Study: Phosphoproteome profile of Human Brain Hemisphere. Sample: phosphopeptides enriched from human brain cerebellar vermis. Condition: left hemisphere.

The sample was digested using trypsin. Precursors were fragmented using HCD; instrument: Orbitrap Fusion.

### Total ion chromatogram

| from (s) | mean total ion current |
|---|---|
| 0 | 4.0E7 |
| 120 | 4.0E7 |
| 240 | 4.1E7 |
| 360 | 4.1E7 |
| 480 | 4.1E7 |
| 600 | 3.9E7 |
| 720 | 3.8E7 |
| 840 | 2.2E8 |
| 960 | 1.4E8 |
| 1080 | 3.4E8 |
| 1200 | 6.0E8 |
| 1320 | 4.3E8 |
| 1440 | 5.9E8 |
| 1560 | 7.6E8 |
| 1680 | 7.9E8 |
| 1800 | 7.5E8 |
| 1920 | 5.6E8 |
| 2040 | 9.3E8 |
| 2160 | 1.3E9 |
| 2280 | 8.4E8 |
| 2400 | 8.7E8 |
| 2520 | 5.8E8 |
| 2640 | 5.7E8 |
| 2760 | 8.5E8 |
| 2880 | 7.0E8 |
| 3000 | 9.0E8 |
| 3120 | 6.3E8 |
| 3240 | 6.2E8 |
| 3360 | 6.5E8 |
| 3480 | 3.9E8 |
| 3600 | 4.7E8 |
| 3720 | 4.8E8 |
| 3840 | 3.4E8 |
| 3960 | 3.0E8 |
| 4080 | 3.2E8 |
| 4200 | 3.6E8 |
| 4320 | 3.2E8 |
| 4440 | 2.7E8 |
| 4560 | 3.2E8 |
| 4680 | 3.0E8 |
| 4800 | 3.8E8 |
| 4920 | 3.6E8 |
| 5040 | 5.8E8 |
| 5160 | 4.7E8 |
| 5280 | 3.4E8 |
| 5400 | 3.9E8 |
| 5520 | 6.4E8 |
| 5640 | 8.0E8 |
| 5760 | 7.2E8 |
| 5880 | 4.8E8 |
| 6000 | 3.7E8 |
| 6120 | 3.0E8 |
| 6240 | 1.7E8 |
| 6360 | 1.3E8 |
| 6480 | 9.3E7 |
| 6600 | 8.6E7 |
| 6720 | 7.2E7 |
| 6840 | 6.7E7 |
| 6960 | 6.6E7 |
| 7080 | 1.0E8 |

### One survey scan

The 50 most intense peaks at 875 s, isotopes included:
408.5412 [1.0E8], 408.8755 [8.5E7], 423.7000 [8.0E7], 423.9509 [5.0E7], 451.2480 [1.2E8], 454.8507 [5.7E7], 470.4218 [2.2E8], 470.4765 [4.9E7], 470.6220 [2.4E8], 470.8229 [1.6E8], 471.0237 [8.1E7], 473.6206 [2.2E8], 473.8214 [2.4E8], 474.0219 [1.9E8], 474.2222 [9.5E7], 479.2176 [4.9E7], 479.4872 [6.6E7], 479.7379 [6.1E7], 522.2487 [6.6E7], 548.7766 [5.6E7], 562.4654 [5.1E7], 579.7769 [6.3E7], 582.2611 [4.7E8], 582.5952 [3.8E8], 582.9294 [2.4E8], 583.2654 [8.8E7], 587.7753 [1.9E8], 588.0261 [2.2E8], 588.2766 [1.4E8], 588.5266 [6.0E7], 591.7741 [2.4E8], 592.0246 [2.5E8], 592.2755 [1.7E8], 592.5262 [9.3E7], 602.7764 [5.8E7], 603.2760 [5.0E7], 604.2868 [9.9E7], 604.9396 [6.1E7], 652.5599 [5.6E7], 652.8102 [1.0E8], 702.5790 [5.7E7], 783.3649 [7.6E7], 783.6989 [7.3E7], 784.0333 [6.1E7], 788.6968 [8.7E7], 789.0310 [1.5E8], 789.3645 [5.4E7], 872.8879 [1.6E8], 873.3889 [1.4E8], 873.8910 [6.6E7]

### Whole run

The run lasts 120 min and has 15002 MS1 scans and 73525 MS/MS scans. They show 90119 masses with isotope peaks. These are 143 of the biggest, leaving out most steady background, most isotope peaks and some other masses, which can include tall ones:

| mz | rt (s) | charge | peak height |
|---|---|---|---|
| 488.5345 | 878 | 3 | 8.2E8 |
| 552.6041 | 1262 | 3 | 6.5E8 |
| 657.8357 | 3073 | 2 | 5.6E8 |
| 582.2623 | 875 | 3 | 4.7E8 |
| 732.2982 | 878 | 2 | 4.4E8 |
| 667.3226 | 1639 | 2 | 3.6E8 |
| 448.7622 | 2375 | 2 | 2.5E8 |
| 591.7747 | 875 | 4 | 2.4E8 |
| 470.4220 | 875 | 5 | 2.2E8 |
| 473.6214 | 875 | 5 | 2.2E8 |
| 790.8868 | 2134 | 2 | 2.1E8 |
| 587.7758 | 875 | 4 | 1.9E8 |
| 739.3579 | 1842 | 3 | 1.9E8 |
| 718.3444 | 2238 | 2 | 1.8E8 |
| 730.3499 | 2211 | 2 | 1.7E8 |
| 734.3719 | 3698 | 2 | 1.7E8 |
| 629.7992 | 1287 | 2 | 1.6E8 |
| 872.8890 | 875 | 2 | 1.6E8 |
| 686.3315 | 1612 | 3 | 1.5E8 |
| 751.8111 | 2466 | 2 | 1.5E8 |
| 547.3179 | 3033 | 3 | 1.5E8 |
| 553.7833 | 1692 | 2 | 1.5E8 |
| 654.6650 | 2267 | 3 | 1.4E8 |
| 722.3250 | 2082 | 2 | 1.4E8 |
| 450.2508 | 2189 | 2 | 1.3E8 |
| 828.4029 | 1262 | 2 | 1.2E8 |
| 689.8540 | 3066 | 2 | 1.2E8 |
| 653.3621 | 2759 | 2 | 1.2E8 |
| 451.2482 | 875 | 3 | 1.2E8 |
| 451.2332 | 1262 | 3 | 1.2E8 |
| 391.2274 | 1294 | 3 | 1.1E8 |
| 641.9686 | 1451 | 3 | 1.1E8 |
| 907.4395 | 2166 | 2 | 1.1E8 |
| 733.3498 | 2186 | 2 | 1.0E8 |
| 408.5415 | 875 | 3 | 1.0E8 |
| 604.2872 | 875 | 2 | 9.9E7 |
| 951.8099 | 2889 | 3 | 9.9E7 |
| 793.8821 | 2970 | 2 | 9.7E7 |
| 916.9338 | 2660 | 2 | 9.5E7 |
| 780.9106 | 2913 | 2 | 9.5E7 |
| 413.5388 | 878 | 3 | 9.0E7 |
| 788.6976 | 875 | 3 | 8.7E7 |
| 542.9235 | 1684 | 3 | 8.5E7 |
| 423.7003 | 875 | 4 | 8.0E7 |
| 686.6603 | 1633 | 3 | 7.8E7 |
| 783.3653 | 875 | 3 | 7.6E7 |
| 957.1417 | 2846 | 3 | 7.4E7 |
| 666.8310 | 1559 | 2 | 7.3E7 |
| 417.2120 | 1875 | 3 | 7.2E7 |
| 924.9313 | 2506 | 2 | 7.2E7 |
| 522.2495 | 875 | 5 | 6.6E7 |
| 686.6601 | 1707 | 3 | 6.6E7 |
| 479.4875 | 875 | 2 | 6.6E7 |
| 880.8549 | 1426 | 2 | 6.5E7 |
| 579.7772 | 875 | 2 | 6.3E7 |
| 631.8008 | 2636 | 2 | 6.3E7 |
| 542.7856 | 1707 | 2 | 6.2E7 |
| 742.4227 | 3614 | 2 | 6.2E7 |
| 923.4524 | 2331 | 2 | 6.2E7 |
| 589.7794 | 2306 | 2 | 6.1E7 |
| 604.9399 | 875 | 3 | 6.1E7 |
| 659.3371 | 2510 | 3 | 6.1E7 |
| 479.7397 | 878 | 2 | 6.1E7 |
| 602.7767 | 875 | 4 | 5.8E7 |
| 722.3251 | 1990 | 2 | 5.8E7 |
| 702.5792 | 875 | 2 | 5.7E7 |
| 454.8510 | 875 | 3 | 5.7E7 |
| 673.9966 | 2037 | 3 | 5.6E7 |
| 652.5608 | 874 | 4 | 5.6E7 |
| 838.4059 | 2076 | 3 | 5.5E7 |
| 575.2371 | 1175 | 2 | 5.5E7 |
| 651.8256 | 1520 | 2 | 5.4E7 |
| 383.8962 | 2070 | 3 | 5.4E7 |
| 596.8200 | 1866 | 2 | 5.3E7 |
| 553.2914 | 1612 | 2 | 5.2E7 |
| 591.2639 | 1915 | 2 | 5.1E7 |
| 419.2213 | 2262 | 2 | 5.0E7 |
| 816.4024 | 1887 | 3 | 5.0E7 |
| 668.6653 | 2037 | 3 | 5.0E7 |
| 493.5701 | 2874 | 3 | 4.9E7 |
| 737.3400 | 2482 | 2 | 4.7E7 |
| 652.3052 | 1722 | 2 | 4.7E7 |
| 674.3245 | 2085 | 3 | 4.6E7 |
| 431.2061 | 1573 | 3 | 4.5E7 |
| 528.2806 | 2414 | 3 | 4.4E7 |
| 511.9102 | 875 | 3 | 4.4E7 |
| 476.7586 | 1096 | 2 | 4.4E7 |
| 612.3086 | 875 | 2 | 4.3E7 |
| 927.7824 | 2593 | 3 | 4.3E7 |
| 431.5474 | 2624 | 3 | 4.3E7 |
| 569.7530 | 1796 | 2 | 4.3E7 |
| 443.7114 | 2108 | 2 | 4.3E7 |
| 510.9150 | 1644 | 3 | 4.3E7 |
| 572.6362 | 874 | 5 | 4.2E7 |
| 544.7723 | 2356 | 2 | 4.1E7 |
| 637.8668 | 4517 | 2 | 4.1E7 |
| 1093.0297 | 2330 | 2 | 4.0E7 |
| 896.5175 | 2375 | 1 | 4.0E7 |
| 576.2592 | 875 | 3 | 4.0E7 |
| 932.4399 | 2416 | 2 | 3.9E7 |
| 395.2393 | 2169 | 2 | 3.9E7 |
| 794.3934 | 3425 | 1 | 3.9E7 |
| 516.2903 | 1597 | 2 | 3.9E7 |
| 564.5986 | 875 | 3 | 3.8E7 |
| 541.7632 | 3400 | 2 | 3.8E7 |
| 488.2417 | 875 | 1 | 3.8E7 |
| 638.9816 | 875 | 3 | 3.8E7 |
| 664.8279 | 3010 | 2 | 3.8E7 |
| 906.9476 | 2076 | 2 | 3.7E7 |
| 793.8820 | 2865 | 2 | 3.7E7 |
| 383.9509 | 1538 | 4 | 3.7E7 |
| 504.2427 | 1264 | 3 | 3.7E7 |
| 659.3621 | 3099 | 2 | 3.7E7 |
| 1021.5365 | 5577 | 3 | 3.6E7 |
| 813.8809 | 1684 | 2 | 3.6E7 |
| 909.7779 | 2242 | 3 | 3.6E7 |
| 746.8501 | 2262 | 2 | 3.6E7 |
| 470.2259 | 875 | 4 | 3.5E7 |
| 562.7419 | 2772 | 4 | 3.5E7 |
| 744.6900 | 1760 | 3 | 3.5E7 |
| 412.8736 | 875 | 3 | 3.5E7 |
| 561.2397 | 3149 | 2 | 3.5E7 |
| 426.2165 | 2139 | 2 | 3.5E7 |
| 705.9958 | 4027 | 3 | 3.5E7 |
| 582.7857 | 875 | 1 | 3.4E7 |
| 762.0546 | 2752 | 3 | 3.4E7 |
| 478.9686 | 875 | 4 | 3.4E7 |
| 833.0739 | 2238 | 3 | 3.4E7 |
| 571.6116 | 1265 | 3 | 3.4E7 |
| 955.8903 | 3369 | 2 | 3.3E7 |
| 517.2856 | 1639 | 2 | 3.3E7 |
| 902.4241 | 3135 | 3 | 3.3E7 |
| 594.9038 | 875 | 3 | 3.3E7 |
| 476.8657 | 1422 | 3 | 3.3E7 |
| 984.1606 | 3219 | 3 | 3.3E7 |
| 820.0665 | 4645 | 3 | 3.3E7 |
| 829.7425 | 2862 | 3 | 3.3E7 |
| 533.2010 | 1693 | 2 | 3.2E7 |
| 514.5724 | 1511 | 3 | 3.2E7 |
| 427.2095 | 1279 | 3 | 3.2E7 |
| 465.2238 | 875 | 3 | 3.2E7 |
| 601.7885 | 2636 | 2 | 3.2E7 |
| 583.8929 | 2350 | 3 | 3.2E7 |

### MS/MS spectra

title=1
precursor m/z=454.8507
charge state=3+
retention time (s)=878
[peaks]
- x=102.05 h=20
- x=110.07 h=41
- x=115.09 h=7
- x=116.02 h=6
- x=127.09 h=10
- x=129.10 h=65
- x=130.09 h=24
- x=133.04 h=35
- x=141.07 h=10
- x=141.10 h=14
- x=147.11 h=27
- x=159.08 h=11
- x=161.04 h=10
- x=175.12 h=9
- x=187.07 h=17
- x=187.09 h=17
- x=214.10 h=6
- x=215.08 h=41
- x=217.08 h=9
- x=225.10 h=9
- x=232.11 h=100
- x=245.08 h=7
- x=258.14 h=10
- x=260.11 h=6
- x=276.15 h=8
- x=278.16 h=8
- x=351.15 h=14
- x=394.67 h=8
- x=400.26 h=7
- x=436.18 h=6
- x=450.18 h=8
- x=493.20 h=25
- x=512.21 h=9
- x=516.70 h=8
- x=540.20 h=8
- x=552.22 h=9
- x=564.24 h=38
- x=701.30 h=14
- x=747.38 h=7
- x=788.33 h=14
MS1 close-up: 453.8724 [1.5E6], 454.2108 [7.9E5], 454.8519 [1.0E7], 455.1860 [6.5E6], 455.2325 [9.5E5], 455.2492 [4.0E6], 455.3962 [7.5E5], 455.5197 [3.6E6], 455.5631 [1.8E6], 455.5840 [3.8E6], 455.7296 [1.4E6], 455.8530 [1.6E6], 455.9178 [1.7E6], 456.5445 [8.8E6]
Fragment matches:
- 147.11: y1+ +K
- 276.15: y2+ +E
- 436.18: y3+ +C[Carbamidomethyl]
- 493.20: y4+ +G
- 564.24: y5+ +A
- 701.30: y6+ +H
- 351.15: y6++
- 788.33: y7+ +S
- 394.67: y7++
- 516.70: y9++ +DE
- 552.22: y10++ +A
- 260.11: b2+ +C[Carbamidomethyl]V
- 129.10: y1-H2O+
- 130.09: y1-NH3+
- 258.14: y2-H2O+
- 450.18: y8-H2O++
- 133.04: a1+
- 232.11: a2+
- 159.08: int. AD-CO
- 187.07: int. AD
- 217.08: int. ES
- 225.10: int. SH
- 245.08: int. DE
- 102.05: imm E
- 110.07: imm H
Potential peptides:
  C[Carbamidomethyl]VADESHAGC[Carbamidomethyl]EK | 99%

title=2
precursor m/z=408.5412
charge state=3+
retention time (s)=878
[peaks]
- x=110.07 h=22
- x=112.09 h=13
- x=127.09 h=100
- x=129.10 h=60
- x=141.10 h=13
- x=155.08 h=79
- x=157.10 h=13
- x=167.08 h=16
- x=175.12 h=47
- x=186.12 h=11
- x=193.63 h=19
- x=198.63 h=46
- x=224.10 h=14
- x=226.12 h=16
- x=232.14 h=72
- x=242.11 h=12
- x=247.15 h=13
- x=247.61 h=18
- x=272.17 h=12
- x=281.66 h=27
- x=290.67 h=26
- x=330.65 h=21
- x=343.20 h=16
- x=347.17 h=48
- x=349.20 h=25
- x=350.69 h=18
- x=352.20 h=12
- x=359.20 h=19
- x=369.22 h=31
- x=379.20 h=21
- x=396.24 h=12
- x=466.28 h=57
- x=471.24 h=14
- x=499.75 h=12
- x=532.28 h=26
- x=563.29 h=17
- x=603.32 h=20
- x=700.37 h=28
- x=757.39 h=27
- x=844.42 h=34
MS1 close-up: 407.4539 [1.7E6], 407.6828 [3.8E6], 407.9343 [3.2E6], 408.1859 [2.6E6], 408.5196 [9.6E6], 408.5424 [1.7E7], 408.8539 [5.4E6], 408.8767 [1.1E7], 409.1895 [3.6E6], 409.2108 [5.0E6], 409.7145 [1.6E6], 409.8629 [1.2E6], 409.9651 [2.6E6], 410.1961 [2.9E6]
Fragment matches:
- 175.12: y1+ +R
- 232.14: y2+ +G
- 347.17: y3+ +D
- 532.28: y5+ +GK
- 603.32: y6+ +A
- 700.37: y7+ +P
- 350.69: y7++
- 757.39: y8+ +G
- 379.20: y8++
- 844.42: y9+ +S
- 471.24: y10++ +P
- 499.75: y11++ +G
- 155.08: b2+ +GP
- 226.12: b3+ +A
- 127.09: a2+
- 186.12: int. GK
- 224.10: int. GPS-H2O
- 242.11: int. GPS
- 112.09: imm R-NH3
Potential peptides:
  GPAGPSGPAGKDGR | 99%

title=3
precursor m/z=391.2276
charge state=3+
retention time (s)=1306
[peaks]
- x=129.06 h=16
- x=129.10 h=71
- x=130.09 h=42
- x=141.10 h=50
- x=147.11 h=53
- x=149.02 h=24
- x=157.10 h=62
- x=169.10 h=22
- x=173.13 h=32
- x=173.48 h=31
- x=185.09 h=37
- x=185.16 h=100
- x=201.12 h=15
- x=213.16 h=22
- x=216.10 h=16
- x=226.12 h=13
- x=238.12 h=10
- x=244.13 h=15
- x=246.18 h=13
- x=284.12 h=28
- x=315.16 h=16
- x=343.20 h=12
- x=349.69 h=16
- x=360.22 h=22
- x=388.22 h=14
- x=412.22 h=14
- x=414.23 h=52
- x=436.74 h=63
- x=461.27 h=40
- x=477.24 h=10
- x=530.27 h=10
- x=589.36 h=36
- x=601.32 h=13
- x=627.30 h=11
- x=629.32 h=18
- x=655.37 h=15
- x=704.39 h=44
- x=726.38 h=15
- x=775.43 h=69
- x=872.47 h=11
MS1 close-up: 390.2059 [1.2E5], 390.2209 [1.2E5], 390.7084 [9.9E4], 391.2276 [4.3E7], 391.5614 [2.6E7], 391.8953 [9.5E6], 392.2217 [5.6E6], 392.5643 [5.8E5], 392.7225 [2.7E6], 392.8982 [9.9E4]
Fragment matches:
- 147.11: y1+ +K
- 246.18: y2+ +V
- 360.22: y3+ +N
- 461.27: y4+ +T
- 589.36: y5+ +K
- 704.39: y6+ +D
- 775.43: y7+ +A
- 388.22: y7++
- 872.47: y8+ +P
- 436.74: y8++
- 213.16: b2+ +VL
- 129.10: y1-H2O+
- 130.09: y1-NH3+
- 343.20: y3-NH3+
- 185.16: a2+
- 141.10: int. PA-CO
- 157.10: int. SP-CO
- 169.10: int. PA
- 173.13: int. LS-CO
- 185.09: int. SP
- 201.12: int. LS
- 216.10: int. TN
- 244.13: int. DK
- 284.12: int. PAD
- 315.16: int. ADK
- 412.22: int. PADK
- 627.30: int. PADKTN
Potential peptides:
  VLSPADKTNVK | 99%

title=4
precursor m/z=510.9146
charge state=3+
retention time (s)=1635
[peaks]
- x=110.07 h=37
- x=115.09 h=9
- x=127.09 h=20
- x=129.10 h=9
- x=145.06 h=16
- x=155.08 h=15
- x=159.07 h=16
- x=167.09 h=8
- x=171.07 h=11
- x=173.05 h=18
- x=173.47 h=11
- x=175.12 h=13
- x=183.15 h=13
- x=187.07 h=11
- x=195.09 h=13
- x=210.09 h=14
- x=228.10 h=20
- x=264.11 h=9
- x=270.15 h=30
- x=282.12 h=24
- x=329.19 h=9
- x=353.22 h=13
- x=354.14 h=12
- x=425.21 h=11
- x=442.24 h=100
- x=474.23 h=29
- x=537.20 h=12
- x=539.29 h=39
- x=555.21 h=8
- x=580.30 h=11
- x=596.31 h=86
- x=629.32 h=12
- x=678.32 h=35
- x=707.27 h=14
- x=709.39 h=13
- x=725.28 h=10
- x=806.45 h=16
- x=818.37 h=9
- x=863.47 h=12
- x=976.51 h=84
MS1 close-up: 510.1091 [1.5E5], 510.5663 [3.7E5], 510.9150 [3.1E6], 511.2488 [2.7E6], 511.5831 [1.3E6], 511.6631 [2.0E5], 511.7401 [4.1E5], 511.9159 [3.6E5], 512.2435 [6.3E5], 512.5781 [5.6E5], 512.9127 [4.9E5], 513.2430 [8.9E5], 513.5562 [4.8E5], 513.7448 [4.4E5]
Fragment matches:
- 175.12: y1+ +R
- 329.19: y3+ +GP
- 442.24: y4+ +P[Oxidation]
- 539.29: y5+ +P
- 270.15: y5++
- 596.31: y6+ +G
- 709.39: y7+ +I
- 806.45: y8+ +P
- 863.47: y9+ +G
- 976.51: y10+ +P[Oxidation]
- 629.32: y13++ +SGH
- 173.05: b2+ +DG
- 555.21: b6+
- 725.28: b8+ +P[Oxidation]G
- 425.21: y4-NH3+
- 537.20: b6-H2O+
- 707.27: b8-H2O+
- 354.14: b8-H2O++
- 145.06: a2+
- 127.09: int. GP-CO
- 155.08: int. GP
- 159.07: int. GT
- 167.09: int. GH-CO
- 171.07: int. P[Oxidation]G
- 195.09: int. GH
- 264.11: int. SGH-H2O
- 282.12: int. SGH
- 110.07: imm H
Potential peptides:
  DGTSGHP[Oxidation]GPIGPP[Oxidation]GPR | 90%

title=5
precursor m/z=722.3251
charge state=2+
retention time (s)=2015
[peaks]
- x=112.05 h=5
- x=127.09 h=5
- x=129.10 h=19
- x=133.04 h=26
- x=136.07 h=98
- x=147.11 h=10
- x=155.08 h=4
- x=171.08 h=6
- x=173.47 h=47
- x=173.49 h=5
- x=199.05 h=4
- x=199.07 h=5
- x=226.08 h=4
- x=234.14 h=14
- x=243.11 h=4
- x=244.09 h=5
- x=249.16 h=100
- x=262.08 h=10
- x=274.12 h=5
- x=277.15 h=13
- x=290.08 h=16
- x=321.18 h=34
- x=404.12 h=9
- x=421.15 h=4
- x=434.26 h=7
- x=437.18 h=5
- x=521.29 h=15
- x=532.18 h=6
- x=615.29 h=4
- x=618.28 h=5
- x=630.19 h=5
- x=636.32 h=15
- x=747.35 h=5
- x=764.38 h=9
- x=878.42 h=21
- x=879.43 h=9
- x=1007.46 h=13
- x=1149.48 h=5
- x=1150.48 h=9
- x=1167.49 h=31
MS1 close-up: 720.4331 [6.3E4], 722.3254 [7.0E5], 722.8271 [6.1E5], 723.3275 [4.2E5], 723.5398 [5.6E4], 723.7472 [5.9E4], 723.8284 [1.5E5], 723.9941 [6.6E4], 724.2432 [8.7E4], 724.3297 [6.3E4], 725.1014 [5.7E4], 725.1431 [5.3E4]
Fragment matches:
- 147.11: y1+ +K
- 234.14: y2+ +S
- 321.18: y3+ +S
- 434.26: y4+ +I
- 521.29: y5+ +S
- 636.32: y6+ +D
- 764.38: y7+ +Q
- 878.42: y8+ +N
- 1007.46: y9+ +E
- 1167.49: y10+ +C[Carbamidomethyl]
- 277.15: b2+ +YI
- 437.18: b3+ +C[Carbamidomethyl]
- 129.10: y1-H2O+
- 747.35: y7-NH3+
- 1149.48: y10-H2O+
- 249.16: a2+
- 226.08: int. EN-H2O
- 243.11: int. NQ
- 244.09: int. EN
- 262.08: int. C[Carbamidomethyl]E-CO
- 274.12: int. IC[Carbamidomethyl]
- 290.08: int. C[Carbamidomethyl]E
- 404.12: int. C[Carbamidomethyl]EN
- 133.04: imm C(cam)
- 136.07: imm Y
Potential peptides:
  YIC[Carbamidomethyl]ENQDSISSK | 99%

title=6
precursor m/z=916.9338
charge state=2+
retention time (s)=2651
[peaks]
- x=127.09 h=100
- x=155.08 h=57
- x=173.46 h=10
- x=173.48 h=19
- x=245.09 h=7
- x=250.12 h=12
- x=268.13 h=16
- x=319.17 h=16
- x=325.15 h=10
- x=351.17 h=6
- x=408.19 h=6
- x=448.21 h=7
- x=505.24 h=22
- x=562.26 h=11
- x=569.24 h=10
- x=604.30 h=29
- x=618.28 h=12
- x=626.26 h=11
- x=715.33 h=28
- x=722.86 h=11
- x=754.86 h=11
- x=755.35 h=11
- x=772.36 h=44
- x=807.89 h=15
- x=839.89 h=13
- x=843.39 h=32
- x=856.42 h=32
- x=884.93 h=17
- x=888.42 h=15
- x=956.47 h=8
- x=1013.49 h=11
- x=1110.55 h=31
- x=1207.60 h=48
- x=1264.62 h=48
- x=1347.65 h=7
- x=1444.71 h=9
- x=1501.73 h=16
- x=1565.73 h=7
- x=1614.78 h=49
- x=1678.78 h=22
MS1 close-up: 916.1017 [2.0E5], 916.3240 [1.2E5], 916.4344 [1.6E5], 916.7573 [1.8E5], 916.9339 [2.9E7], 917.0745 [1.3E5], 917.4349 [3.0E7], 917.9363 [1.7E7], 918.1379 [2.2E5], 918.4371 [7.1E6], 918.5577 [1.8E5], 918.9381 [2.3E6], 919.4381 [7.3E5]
Fragment matches:
- 319.17: y3+ +SGR
- 448.21: y4+ +E
- 505.24: y5+ +G
- 618.28: y6+ +P[Oxidation]
- 715.33: y7+ +P
- 772.36: y8+ +G
- 843.39: y9+ +A
- 956.47: y10+ +L
- 1013.49: y11+ +G
- 1110.55: y12+ +P
- 1207.60: y13+ +P
- 604.30: y13++
- 1264.62: y14+ +G
- 754.86: y16++ +PM[Oxidation]
- 1565.73: y17+ +G
- 1678.78: y18+ +P[Oxidation]
- 839.89: y18++
- 888.42: y19++ +P
- 155.08: b2+ +GP
- 268.13: b3+ +P[Oxidation]
- 325.15: b4+ +G
- 569.24: b6+ +PM[Oxidation]
- 626.26: b7+ +G
- 1347.65: y15-CH4SO+
- 1444.71: y16-CH4SO+
- 722.86: y16-CH4SO++
- 1501.73: y17-CH4SO+
- 1614.78: y18-CH4SO+
- 807.89: y18-CH4SO++
- 856.42: y19-CH4SO++
- 250.12: b3-H2O+
- 562.26: b7-CH4SO+
- 127.09: a2+
- 884.93: prec-CH4SO++
- 245.09: int. PM[Oxidation]
Potential peptides:
  GPP[Oxidation]GPM[Oxidation]GPPGLAGPP[Oxidation]GESGR | 55%
  GPP[Oxidation]GP[Oxidation]MGPPGLAGPP[Oxidation]GESGR | 35%

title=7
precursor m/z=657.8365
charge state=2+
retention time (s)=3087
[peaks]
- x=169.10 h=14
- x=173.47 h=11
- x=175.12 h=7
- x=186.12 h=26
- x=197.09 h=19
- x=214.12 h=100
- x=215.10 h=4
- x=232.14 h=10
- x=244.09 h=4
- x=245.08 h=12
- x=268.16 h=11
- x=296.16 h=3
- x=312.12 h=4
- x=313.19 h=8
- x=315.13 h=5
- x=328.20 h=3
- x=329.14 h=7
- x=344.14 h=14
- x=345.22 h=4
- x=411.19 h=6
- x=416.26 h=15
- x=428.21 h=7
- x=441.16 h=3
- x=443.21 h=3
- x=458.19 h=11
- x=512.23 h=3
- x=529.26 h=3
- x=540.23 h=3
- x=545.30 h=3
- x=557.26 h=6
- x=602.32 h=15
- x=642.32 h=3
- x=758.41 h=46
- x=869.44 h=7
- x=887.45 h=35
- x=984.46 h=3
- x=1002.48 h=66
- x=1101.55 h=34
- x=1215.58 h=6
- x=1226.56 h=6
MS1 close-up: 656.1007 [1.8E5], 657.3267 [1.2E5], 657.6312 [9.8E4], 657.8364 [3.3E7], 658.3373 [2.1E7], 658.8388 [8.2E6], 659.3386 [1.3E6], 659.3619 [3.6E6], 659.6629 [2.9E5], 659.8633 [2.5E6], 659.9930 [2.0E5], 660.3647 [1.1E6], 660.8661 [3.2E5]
Fragment matches:
- 175.12: y1+ +R
- 232.14: y2+ +G
- 345.22: y3+ +L
- 416.26: y4+ +A
- 545.30: y5+ +E
- 602.32: y6+ +G
- 758.41: y8+ +VG
- 887.45: y9+ +E
- 1002.48: y10+ +D
- 1101.55: y11+ +V
- 1215.58: y12+ +N
- 214.12: b2+ +VN
- 313.19: b3+ +V
- 428.21: b4+ +D
- 557.26: b5+ +E
- 328.20: y3-NH3+
- 642.32: y7-NH3+
- 869.44: y9-H2O+
- 984.46: y10-H2O+
- 197.09: b2-NH3+
- 296.16: b3-NH3+
- 411.19: b4-NH3+
- 540.23: b5-NH3+
- 186.12: a2+
- 529.26: a5+
- 215.10: int. VD
- 244.09: int. GGE
- 245.08: int. DE
- 315.13: int. GGEA
- 329.14: int. NVD
- 344.14: int. VDE
- 443.21: int. VDEV
- 458.19: int. NVDE
Potential peptides:
  VNVDEVGGEALGR | 99%

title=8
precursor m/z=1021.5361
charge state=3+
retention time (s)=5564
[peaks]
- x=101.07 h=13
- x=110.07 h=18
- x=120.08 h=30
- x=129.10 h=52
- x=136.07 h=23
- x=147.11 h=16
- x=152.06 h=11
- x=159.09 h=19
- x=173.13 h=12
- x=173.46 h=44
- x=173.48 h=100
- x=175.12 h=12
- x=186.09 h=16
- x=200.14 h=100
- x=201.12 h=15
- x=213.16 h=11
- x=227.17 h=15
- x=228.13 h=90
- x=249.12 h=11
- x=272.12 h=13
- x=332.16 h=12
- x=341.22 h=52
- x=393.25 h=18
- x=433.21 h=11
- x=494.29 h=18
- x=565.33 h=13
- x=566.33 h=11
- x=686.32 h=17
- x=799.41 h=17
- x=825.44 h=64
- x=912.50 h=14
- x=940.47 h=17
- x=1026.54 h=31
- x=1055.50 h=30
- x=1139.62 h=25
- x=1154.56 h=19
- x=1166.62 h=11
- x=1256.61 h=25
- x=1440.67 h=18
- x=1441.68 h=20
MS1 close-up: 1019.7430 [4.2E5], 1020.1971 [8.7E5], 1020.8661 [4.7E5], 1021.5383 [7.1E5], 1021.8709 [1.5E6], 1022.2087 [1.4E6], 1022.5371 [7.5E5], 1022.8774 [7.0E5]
Fragment matches:
- 147.11: y1+ +K
- 393.25: y3+ +FV
- 494.29: y4+ +T
- 565.33: y5+ +A
- 825.44: y7+ +PY
- 940.47: y8+ +D
- 1055.50: y9+ +D
- 1154.56: y10+ +V
- 228.13: b2+ +NI
- 341.22: b3+ +I
- 1026.54: b9+
- 1139.62: b10+ +I
- 129.10: y1-H2O+
- 200.14: a2+
- 173.13: int. TV-CO
- 186.09: int. GQ
- 201.12: int. TV
- 213.16: int. LV
- 227.17: int. II
- 249.12: int. TF
- 272.12: int. VGD
- 332.16: int. PYA
- 433.21: int. PYAT
- 101.07: imm Q
- 120.08: imm F
- 136.07: imm Y
Potential peptides:
  NIILEEGKEILVGDVGQTVDDPYATFVK | 90%

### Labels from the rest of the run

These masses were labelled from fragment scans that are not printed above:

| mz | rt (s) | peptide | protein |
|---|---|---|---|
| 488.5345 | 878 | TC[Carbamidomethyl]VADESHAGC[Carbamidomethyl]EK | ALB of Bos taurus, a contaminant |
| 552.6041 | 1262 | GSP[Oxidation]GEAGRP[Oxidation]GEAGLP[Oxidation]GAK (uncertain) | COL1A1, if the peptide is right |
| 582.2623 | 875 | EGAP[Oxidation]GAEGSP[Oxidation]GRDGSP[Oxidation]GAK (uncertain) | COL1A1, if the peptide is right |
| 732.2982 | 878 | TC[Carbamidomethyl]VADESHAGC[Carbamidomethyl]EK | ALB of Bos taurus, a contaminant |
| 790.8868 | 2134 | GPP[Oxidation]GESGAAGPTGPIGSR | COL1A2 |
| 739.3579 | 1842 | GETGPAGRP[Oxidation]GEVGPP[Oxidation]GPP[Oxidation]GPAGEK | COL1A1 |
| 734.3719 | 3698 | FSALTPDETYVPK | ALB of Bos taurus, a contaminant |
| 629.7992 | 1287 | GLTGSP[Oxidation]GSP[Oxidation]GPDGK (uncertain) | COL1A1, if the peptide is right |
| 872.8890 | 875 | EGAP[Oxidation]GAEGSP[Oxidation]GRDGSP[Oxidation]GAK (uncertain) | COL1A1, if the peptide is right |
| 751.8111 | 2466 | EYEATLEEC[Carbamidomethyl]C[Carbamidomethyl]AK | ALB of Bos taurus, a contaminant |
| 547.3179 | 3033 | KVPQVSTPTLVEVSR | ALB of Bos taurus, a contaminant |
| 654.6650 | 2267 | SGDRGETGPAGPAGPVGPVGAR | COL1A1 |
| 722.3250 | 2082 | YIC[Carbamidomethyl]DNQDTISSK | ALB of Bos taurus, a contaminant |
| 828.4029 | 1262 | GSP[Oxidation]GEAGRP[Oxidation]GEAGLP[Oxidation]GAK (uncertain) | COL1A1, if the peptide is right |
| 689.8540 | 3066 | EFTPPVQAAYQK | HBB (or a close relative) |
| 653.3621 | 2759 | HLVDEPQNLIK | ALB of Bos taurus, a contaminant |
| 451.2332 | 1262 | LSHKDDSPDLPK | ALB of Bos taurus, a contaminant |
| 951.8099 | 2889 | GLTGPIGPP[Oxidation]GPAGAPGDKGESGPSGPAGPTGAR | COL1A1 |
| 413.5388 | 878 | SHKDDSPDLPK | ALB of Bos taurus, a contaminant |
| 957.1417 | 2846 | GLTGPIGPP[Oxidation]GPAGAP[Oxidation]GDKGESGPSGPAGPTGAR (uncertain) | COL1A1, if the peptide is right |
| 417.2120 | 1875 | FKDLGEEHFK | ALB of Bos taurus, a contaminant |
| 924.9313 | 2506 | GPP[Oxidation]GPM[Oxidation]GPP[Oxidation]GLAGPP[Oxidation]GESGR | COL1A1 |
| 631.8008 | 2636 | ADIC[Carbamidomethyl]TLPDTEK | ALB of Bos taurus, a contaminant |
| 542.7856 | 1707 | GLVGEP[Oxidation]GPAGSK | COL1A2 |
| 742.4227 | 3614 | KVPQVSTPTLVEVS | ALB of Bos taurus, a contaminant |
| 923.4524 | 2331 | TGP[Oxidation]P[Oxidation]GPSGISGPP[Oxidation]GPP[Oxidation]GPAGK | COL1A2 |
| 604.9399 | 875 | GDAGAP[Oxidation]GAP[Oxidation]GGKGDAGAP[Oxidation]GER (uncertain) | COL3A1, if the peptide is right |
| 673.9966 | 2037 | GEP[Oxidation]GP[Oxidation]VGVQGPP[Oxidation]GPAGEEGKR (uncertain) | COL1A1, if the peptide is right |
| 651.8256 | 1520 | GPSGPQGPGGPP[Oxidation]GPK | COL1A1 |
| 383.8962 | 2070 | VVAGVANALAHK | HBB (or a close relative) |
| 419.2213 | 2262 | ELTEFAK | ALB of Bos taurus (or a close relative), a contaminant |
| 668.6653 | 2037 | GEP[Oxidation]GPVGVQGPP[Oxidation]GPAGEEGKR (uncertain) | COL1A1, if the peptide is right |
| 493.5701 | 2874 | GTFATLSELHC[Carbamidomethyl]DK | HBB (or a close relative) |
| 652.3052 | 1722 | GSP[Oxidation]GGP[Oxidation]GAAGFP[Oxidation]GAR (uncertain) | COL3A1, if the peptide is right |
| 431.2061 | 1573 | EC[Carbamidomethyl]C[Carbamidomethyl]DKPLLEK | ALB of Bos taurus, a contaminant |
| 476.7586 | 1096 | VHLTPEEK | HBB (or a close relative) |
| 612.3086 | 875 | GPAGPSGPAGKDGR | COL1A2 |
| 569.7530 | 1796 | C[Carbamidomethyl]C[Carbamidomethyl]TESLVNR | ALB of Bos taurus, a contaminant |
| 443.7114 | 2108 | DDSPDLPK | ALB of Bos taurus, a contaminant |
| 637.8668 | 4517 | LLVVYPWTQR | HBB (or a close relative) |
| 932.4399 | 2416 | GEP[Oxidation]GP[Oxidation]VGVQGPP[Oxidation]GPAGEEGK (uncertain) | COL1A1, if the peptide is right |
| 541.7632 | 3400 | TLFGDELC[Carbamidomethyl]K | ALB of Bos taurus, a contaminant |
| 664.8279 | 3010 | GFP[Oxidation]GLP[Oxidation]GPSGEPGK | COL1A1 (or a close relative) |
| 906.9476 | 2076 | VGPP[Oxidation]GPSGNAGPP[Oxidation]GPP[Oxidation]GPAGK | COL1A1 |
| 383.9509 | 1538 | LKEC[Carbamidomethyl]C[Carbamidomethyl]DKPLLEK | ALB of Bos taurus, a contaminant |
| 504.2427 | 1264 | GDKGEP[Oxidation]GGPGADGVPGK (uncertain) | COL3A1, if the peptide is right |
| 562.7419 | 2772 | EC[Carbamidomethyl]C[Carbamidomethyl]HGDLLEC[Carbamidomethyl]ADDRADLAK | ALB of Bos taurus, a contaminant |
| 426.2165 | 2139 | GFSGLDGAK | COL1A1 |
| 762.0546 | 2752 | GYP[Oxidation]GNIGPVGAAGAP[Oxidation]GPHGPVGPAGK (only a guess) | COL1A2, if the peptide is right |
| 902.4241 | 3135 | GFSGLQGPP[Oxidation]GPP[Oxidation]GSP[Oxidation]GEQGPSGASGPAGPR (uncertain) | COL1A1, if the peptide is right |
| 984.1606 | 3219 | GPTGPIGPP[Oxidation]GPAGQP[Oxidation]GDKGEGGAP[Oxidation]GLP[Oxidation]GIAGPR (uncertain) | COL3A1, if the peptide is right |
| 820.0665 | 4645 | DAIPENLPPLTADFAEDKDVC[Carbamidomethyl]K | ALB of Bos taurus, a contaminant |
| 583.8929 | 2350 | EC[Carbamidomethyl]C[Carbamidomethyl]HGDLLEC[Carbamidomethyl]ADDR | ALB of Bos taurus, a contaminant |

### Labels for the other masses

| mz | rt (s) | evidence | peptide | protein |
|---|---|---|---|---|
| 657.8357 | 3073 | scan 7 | VNVDEVGGEALGR | HBB (or a close relative) |
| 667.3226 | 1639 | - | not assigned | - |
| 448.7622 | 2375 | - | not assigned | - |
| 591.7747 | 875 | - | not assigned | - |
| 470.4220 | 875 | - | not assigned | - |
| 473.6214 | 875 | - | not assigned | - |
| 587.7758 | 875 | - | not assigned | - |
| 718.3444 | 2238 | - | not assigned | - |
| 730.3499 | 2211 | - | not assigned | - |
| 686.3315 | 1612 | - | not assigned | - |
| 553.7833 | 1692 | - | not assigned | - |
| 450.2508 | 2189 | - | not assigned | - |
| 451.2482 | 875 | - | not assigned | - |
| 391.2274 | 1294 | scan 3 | VLSPADKTNVK | HBA1 (or a close relative) |
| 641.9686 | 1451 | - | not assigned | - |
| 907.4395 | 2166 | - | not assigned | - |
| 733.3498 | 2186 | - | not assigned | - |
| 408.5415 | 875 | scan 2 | GPAGPSGPAGKDGR | COL1A2 |
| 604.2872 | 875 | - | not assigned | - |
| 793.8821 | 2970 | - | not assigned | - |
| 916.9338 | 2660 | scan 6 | GPP[Oxidation]GPM[Oxidation]GPPGLAGPP[Oxidation]GESGR (site uncertain) | COL1A1 |
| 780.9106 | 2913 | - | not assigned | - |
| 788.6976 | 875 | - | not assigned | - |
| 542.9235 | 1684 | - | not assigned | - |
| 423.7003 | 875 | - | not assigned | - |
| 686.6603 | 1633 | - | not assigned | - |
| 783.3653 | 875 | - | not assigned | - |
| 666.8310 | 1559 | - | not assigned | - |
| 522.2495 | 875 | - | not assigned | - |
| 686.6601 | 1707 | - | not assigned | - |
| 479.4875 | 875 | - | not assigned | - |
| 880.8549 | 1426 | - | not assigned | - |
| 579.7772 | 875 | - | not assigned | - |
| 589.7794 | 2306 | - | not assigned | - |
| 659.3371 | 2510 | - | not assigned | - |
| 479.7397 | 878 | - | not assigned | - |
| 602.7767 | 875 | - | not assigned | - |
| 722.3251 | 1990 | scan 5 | YIC[Carbamidomethyl]ENQDSISSK | ALB |
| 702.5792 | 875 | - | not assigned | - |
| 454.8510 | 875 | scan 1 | C[Carbamidomethyl]VADESHAGC[Carbamidomethyl]EK | ALB of Bos taurus, a contaminant |
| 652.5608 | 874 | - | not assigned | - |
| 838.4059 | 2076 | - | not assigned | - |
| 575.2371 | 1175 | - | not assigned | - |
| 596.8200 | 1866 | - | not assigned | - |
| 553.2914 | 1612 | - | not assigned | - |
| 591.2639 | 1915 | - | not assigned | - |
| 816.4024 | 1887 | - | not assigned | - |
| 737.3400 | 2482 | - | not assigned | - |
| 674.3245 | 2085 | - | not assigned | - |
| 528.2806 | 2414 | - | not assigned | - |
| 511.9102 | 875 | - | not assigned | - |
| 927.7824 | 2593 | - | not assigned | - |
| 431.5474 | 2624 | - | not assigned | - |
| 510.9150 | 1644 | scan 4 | DGTSGHP[Oxidation]GPIGPP[Oxidation]GPR | COL3A1 |
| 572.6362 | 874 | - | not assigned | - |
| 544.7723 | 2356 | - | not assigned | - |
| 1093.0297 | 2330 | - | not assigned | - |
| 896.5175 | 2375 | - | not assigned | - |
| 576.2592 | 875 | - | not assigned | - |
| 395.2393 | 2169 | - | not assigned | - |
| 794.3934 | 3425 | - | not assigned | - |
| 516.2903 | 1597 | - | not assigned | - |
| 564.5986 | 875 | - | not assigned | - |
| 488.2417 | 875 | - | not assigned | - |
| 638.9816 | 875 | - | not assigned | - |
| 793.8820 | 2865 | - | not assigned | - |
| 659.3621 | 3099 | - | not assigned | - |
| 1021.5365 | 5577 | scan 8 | NIILEEGKEILVGDVGQTVDDPYATFVK | CFL1 |
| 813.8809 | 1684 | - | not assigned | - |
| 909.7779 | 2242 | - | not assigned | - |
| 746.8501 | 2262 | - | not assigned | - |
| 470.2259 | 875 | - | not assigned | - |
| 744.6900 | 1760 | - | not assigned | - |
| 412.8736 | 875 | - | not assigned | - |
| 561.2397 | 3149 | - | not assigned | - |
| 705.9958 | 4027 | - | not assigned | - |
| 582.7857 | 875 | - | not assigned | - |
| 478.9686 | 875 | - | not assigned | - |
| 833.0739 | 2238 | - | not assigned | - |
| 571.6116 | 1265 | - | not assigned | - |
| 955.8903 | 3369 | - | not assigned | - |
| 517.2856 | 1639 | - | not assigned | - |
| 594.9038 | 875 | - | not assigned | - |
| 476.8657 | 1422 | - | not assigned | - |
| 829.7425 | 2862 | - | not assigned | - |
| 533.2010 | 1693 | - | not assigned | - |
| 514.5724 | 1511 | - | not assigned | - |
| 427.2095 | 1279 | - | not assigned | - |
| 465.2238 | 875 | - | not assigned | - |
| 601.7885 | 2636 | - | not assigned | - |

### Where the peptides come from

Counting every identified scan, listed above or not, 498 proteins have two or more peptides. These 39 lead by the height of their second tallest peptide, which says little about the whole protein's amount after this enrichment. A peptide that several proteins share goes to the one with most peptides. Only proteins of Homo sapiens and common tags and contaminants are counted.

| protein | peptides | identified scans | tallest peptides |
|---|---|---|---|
| Albumin (ALB, P02769, Bos taurus), a common contaminant | 118 | 235 | 8.2E8 2.0E8 1.7E8 |
| Collagen alpha-1(I) chain (COL1A1, P02452) | 43 | 125 | 6.5E8 1.9E8 1.6E8 |
| Hemoglobin subunit beta (HBB, P68871) | 31 | 100 | 5.6E8 1.2E8 8.3E7 |
| Hemoglobin subunit alpha (HBA1, P69905) | 21 | 78 | 5.7E8 1.2E8 1.1E8 |
| Collagen alpha-2(I) chain (COL1A2, P08123) | 29 | 59 | 2.1E8 1.0E8 6.2E7 |
| Albumin (ALB, P02768) | 74 | 154 | 5.8E7 4.9E7 3.1E7 |
| Collagen alpha-1(III) chain (COL3A1, P02461) | 38 | 58 | 6.1E7 4.7E7 4.3E7 |
| Tubulin alpha-1B chain (TUBA1B, P68363) (or a close relative) | 44 | 224 | 3.0E7 2.7E7 2.2E7 |
| Actin, cytoplasmic 2 (ACTG1, P63261) | 38 | 109 | 2.5E7 2.0E7 1.5E7 |
| 14-3-3 protein gamma (YWHAG, P61981) | 15 | 28 | 2.8E7 1.4E7 5.5E6 |
| Tubulin beta-4A chain (TUBB4A, P04350) | 46 | 115 | 1.5E7 1.3E7 1.3E7 |
| Immunoglobulin gamma-1 heavy chain (P0DOX5) (or a close relative) | 13 | 26 | 1.4E7 1.2E7 6.8E6 |
| Glyceraldehyde-3-phosphate dehydrogenase (GAPDH, P04406) | 30 | 98 | 1.7E7 1.1E7 9.3E6 |
| Glial fibrillary acidic protein (GFAP, P14136) | 45 | 84 | 3.1E7 1.0E7 8.7E6 |
| Vimentin (VIM, P08670) | 43 | 72 | 1.2E7 1.0E7 7.8E6 |
| Neurofilament medium polypeptide (NEFM, P07197) | 22 | 36 | 1.2E7 1.0E7 5.7E6 |
| Trypsin (P00761, Sus scrofa), a common contaminant | 8 | 8 | 1.8E7 9.6E6 7.4E6 |
| Fibrinogen gamma chain (FGG, P02679) | 17 | 26 | 2.3E7 9.1E6 7.1E6 |
| Tubulin beta chain (TUBB, P07437) | 12 | 22 | 1.1E7 8.7E6 4.7E6 |
| 14-3-3 protein epsilon (YWHAE, P62258) | 17 | 24 | 1.5E7 8.1E6 3.5E6 |
| Dihydropyrimidinase-related protein 2 (DPYSL2, Q16555) | 51 | 82 | 1.3E7 8.0E6 7.6E6 |
| Fibrinogen alpha chain (FGA, P02671) | 23 | 31 | 8.6E6 8.0E6 7.5E6 |
| Fructose-bisphosphate aldolase C (ALDOC, P09972) | 32 | 54 | 9.9E6 7.9E6 4.9E6 |
| Syntaxin-binding protein 1 (STXBP1, P61764) | 29 | 36 | 7.8E6 7.2E6 4.7E6 |
| Creatine kinase B-type (CKB, P12277) | 27 | 53 | 2.1E7 7.0E6 5.7E6 |
| ATP synthase F(1) complex subunit beta, mitochondrial (ATP5F1B, P06576) | 27 | 36 | 1.3E7 6.5E6 2.5E6 |
| Neurofilament light polypeptide (NEFL, P07196) | 24 | 39 | 6.6E6 6.2E6 5.3E6 |
| Fibrinogen beta chain (FGB, P02675) | 32 | 50 | 1.5E7 5.8E6 5.2E6 |
| Malate dehydrogenase, cytoplasmic (MDH1, P40925) | 10 | 16 | 1.3E7 5.7E6 3.8E6 |
| Spectrin alpha chain, non-erythrocytic 1 (SPTAN1, Q13813) | 49 | 58 | 7.2E6 5.5E6 5.0E6 |
| Heat shock cognate 71 kDa protein (HSPA8, P11142) | 24 | 27 | 1.0E7 5.3E6 4.1E6 |
| Aldehyde dehydrogenase 1A1 (ALDH1A1, P00352) | 18 | 21 | 6.7E6 5.1E6 3.1E6 |
| Sodium/potassium-transporting ATPase subunit alpha-3 (ATP1A3, P13637) | 34 | 52 | 1.3E7 5.0E6 4.4E6 |
| Immunoglobulin lambda constant 2 (IGLC2, P0DOY2) (or a close relative) | 5 | 14 | 1.2E7 4.5E6 4.4E6 |
| Myelin proteolipid protein (PLP1, P60201) | 4 | 5 | 5.0E6 4.4E6 4.2E6 |
| Gamma-enolase (ENO2, P09104) | 23 | 31 | 6.3E6 4.3E6 2.8E6 |
| Collagen alpha-3(VI) chain (COL6A3, P12111) | 57 | 67 | 5.1E6 4.2E6 4.0E6 |
| Triosephosphate isomerase (TPI1, P60174) | 20 | 28 | 4.6E6 4.2E6 4.0E6 |
| Guanine nucleotide-binding protein G(I)/G(S)/G(T) subunit beta-1 (GNB1, P62873) | 20 | 22 | 9.2E6 4.0E6 3.8E6 |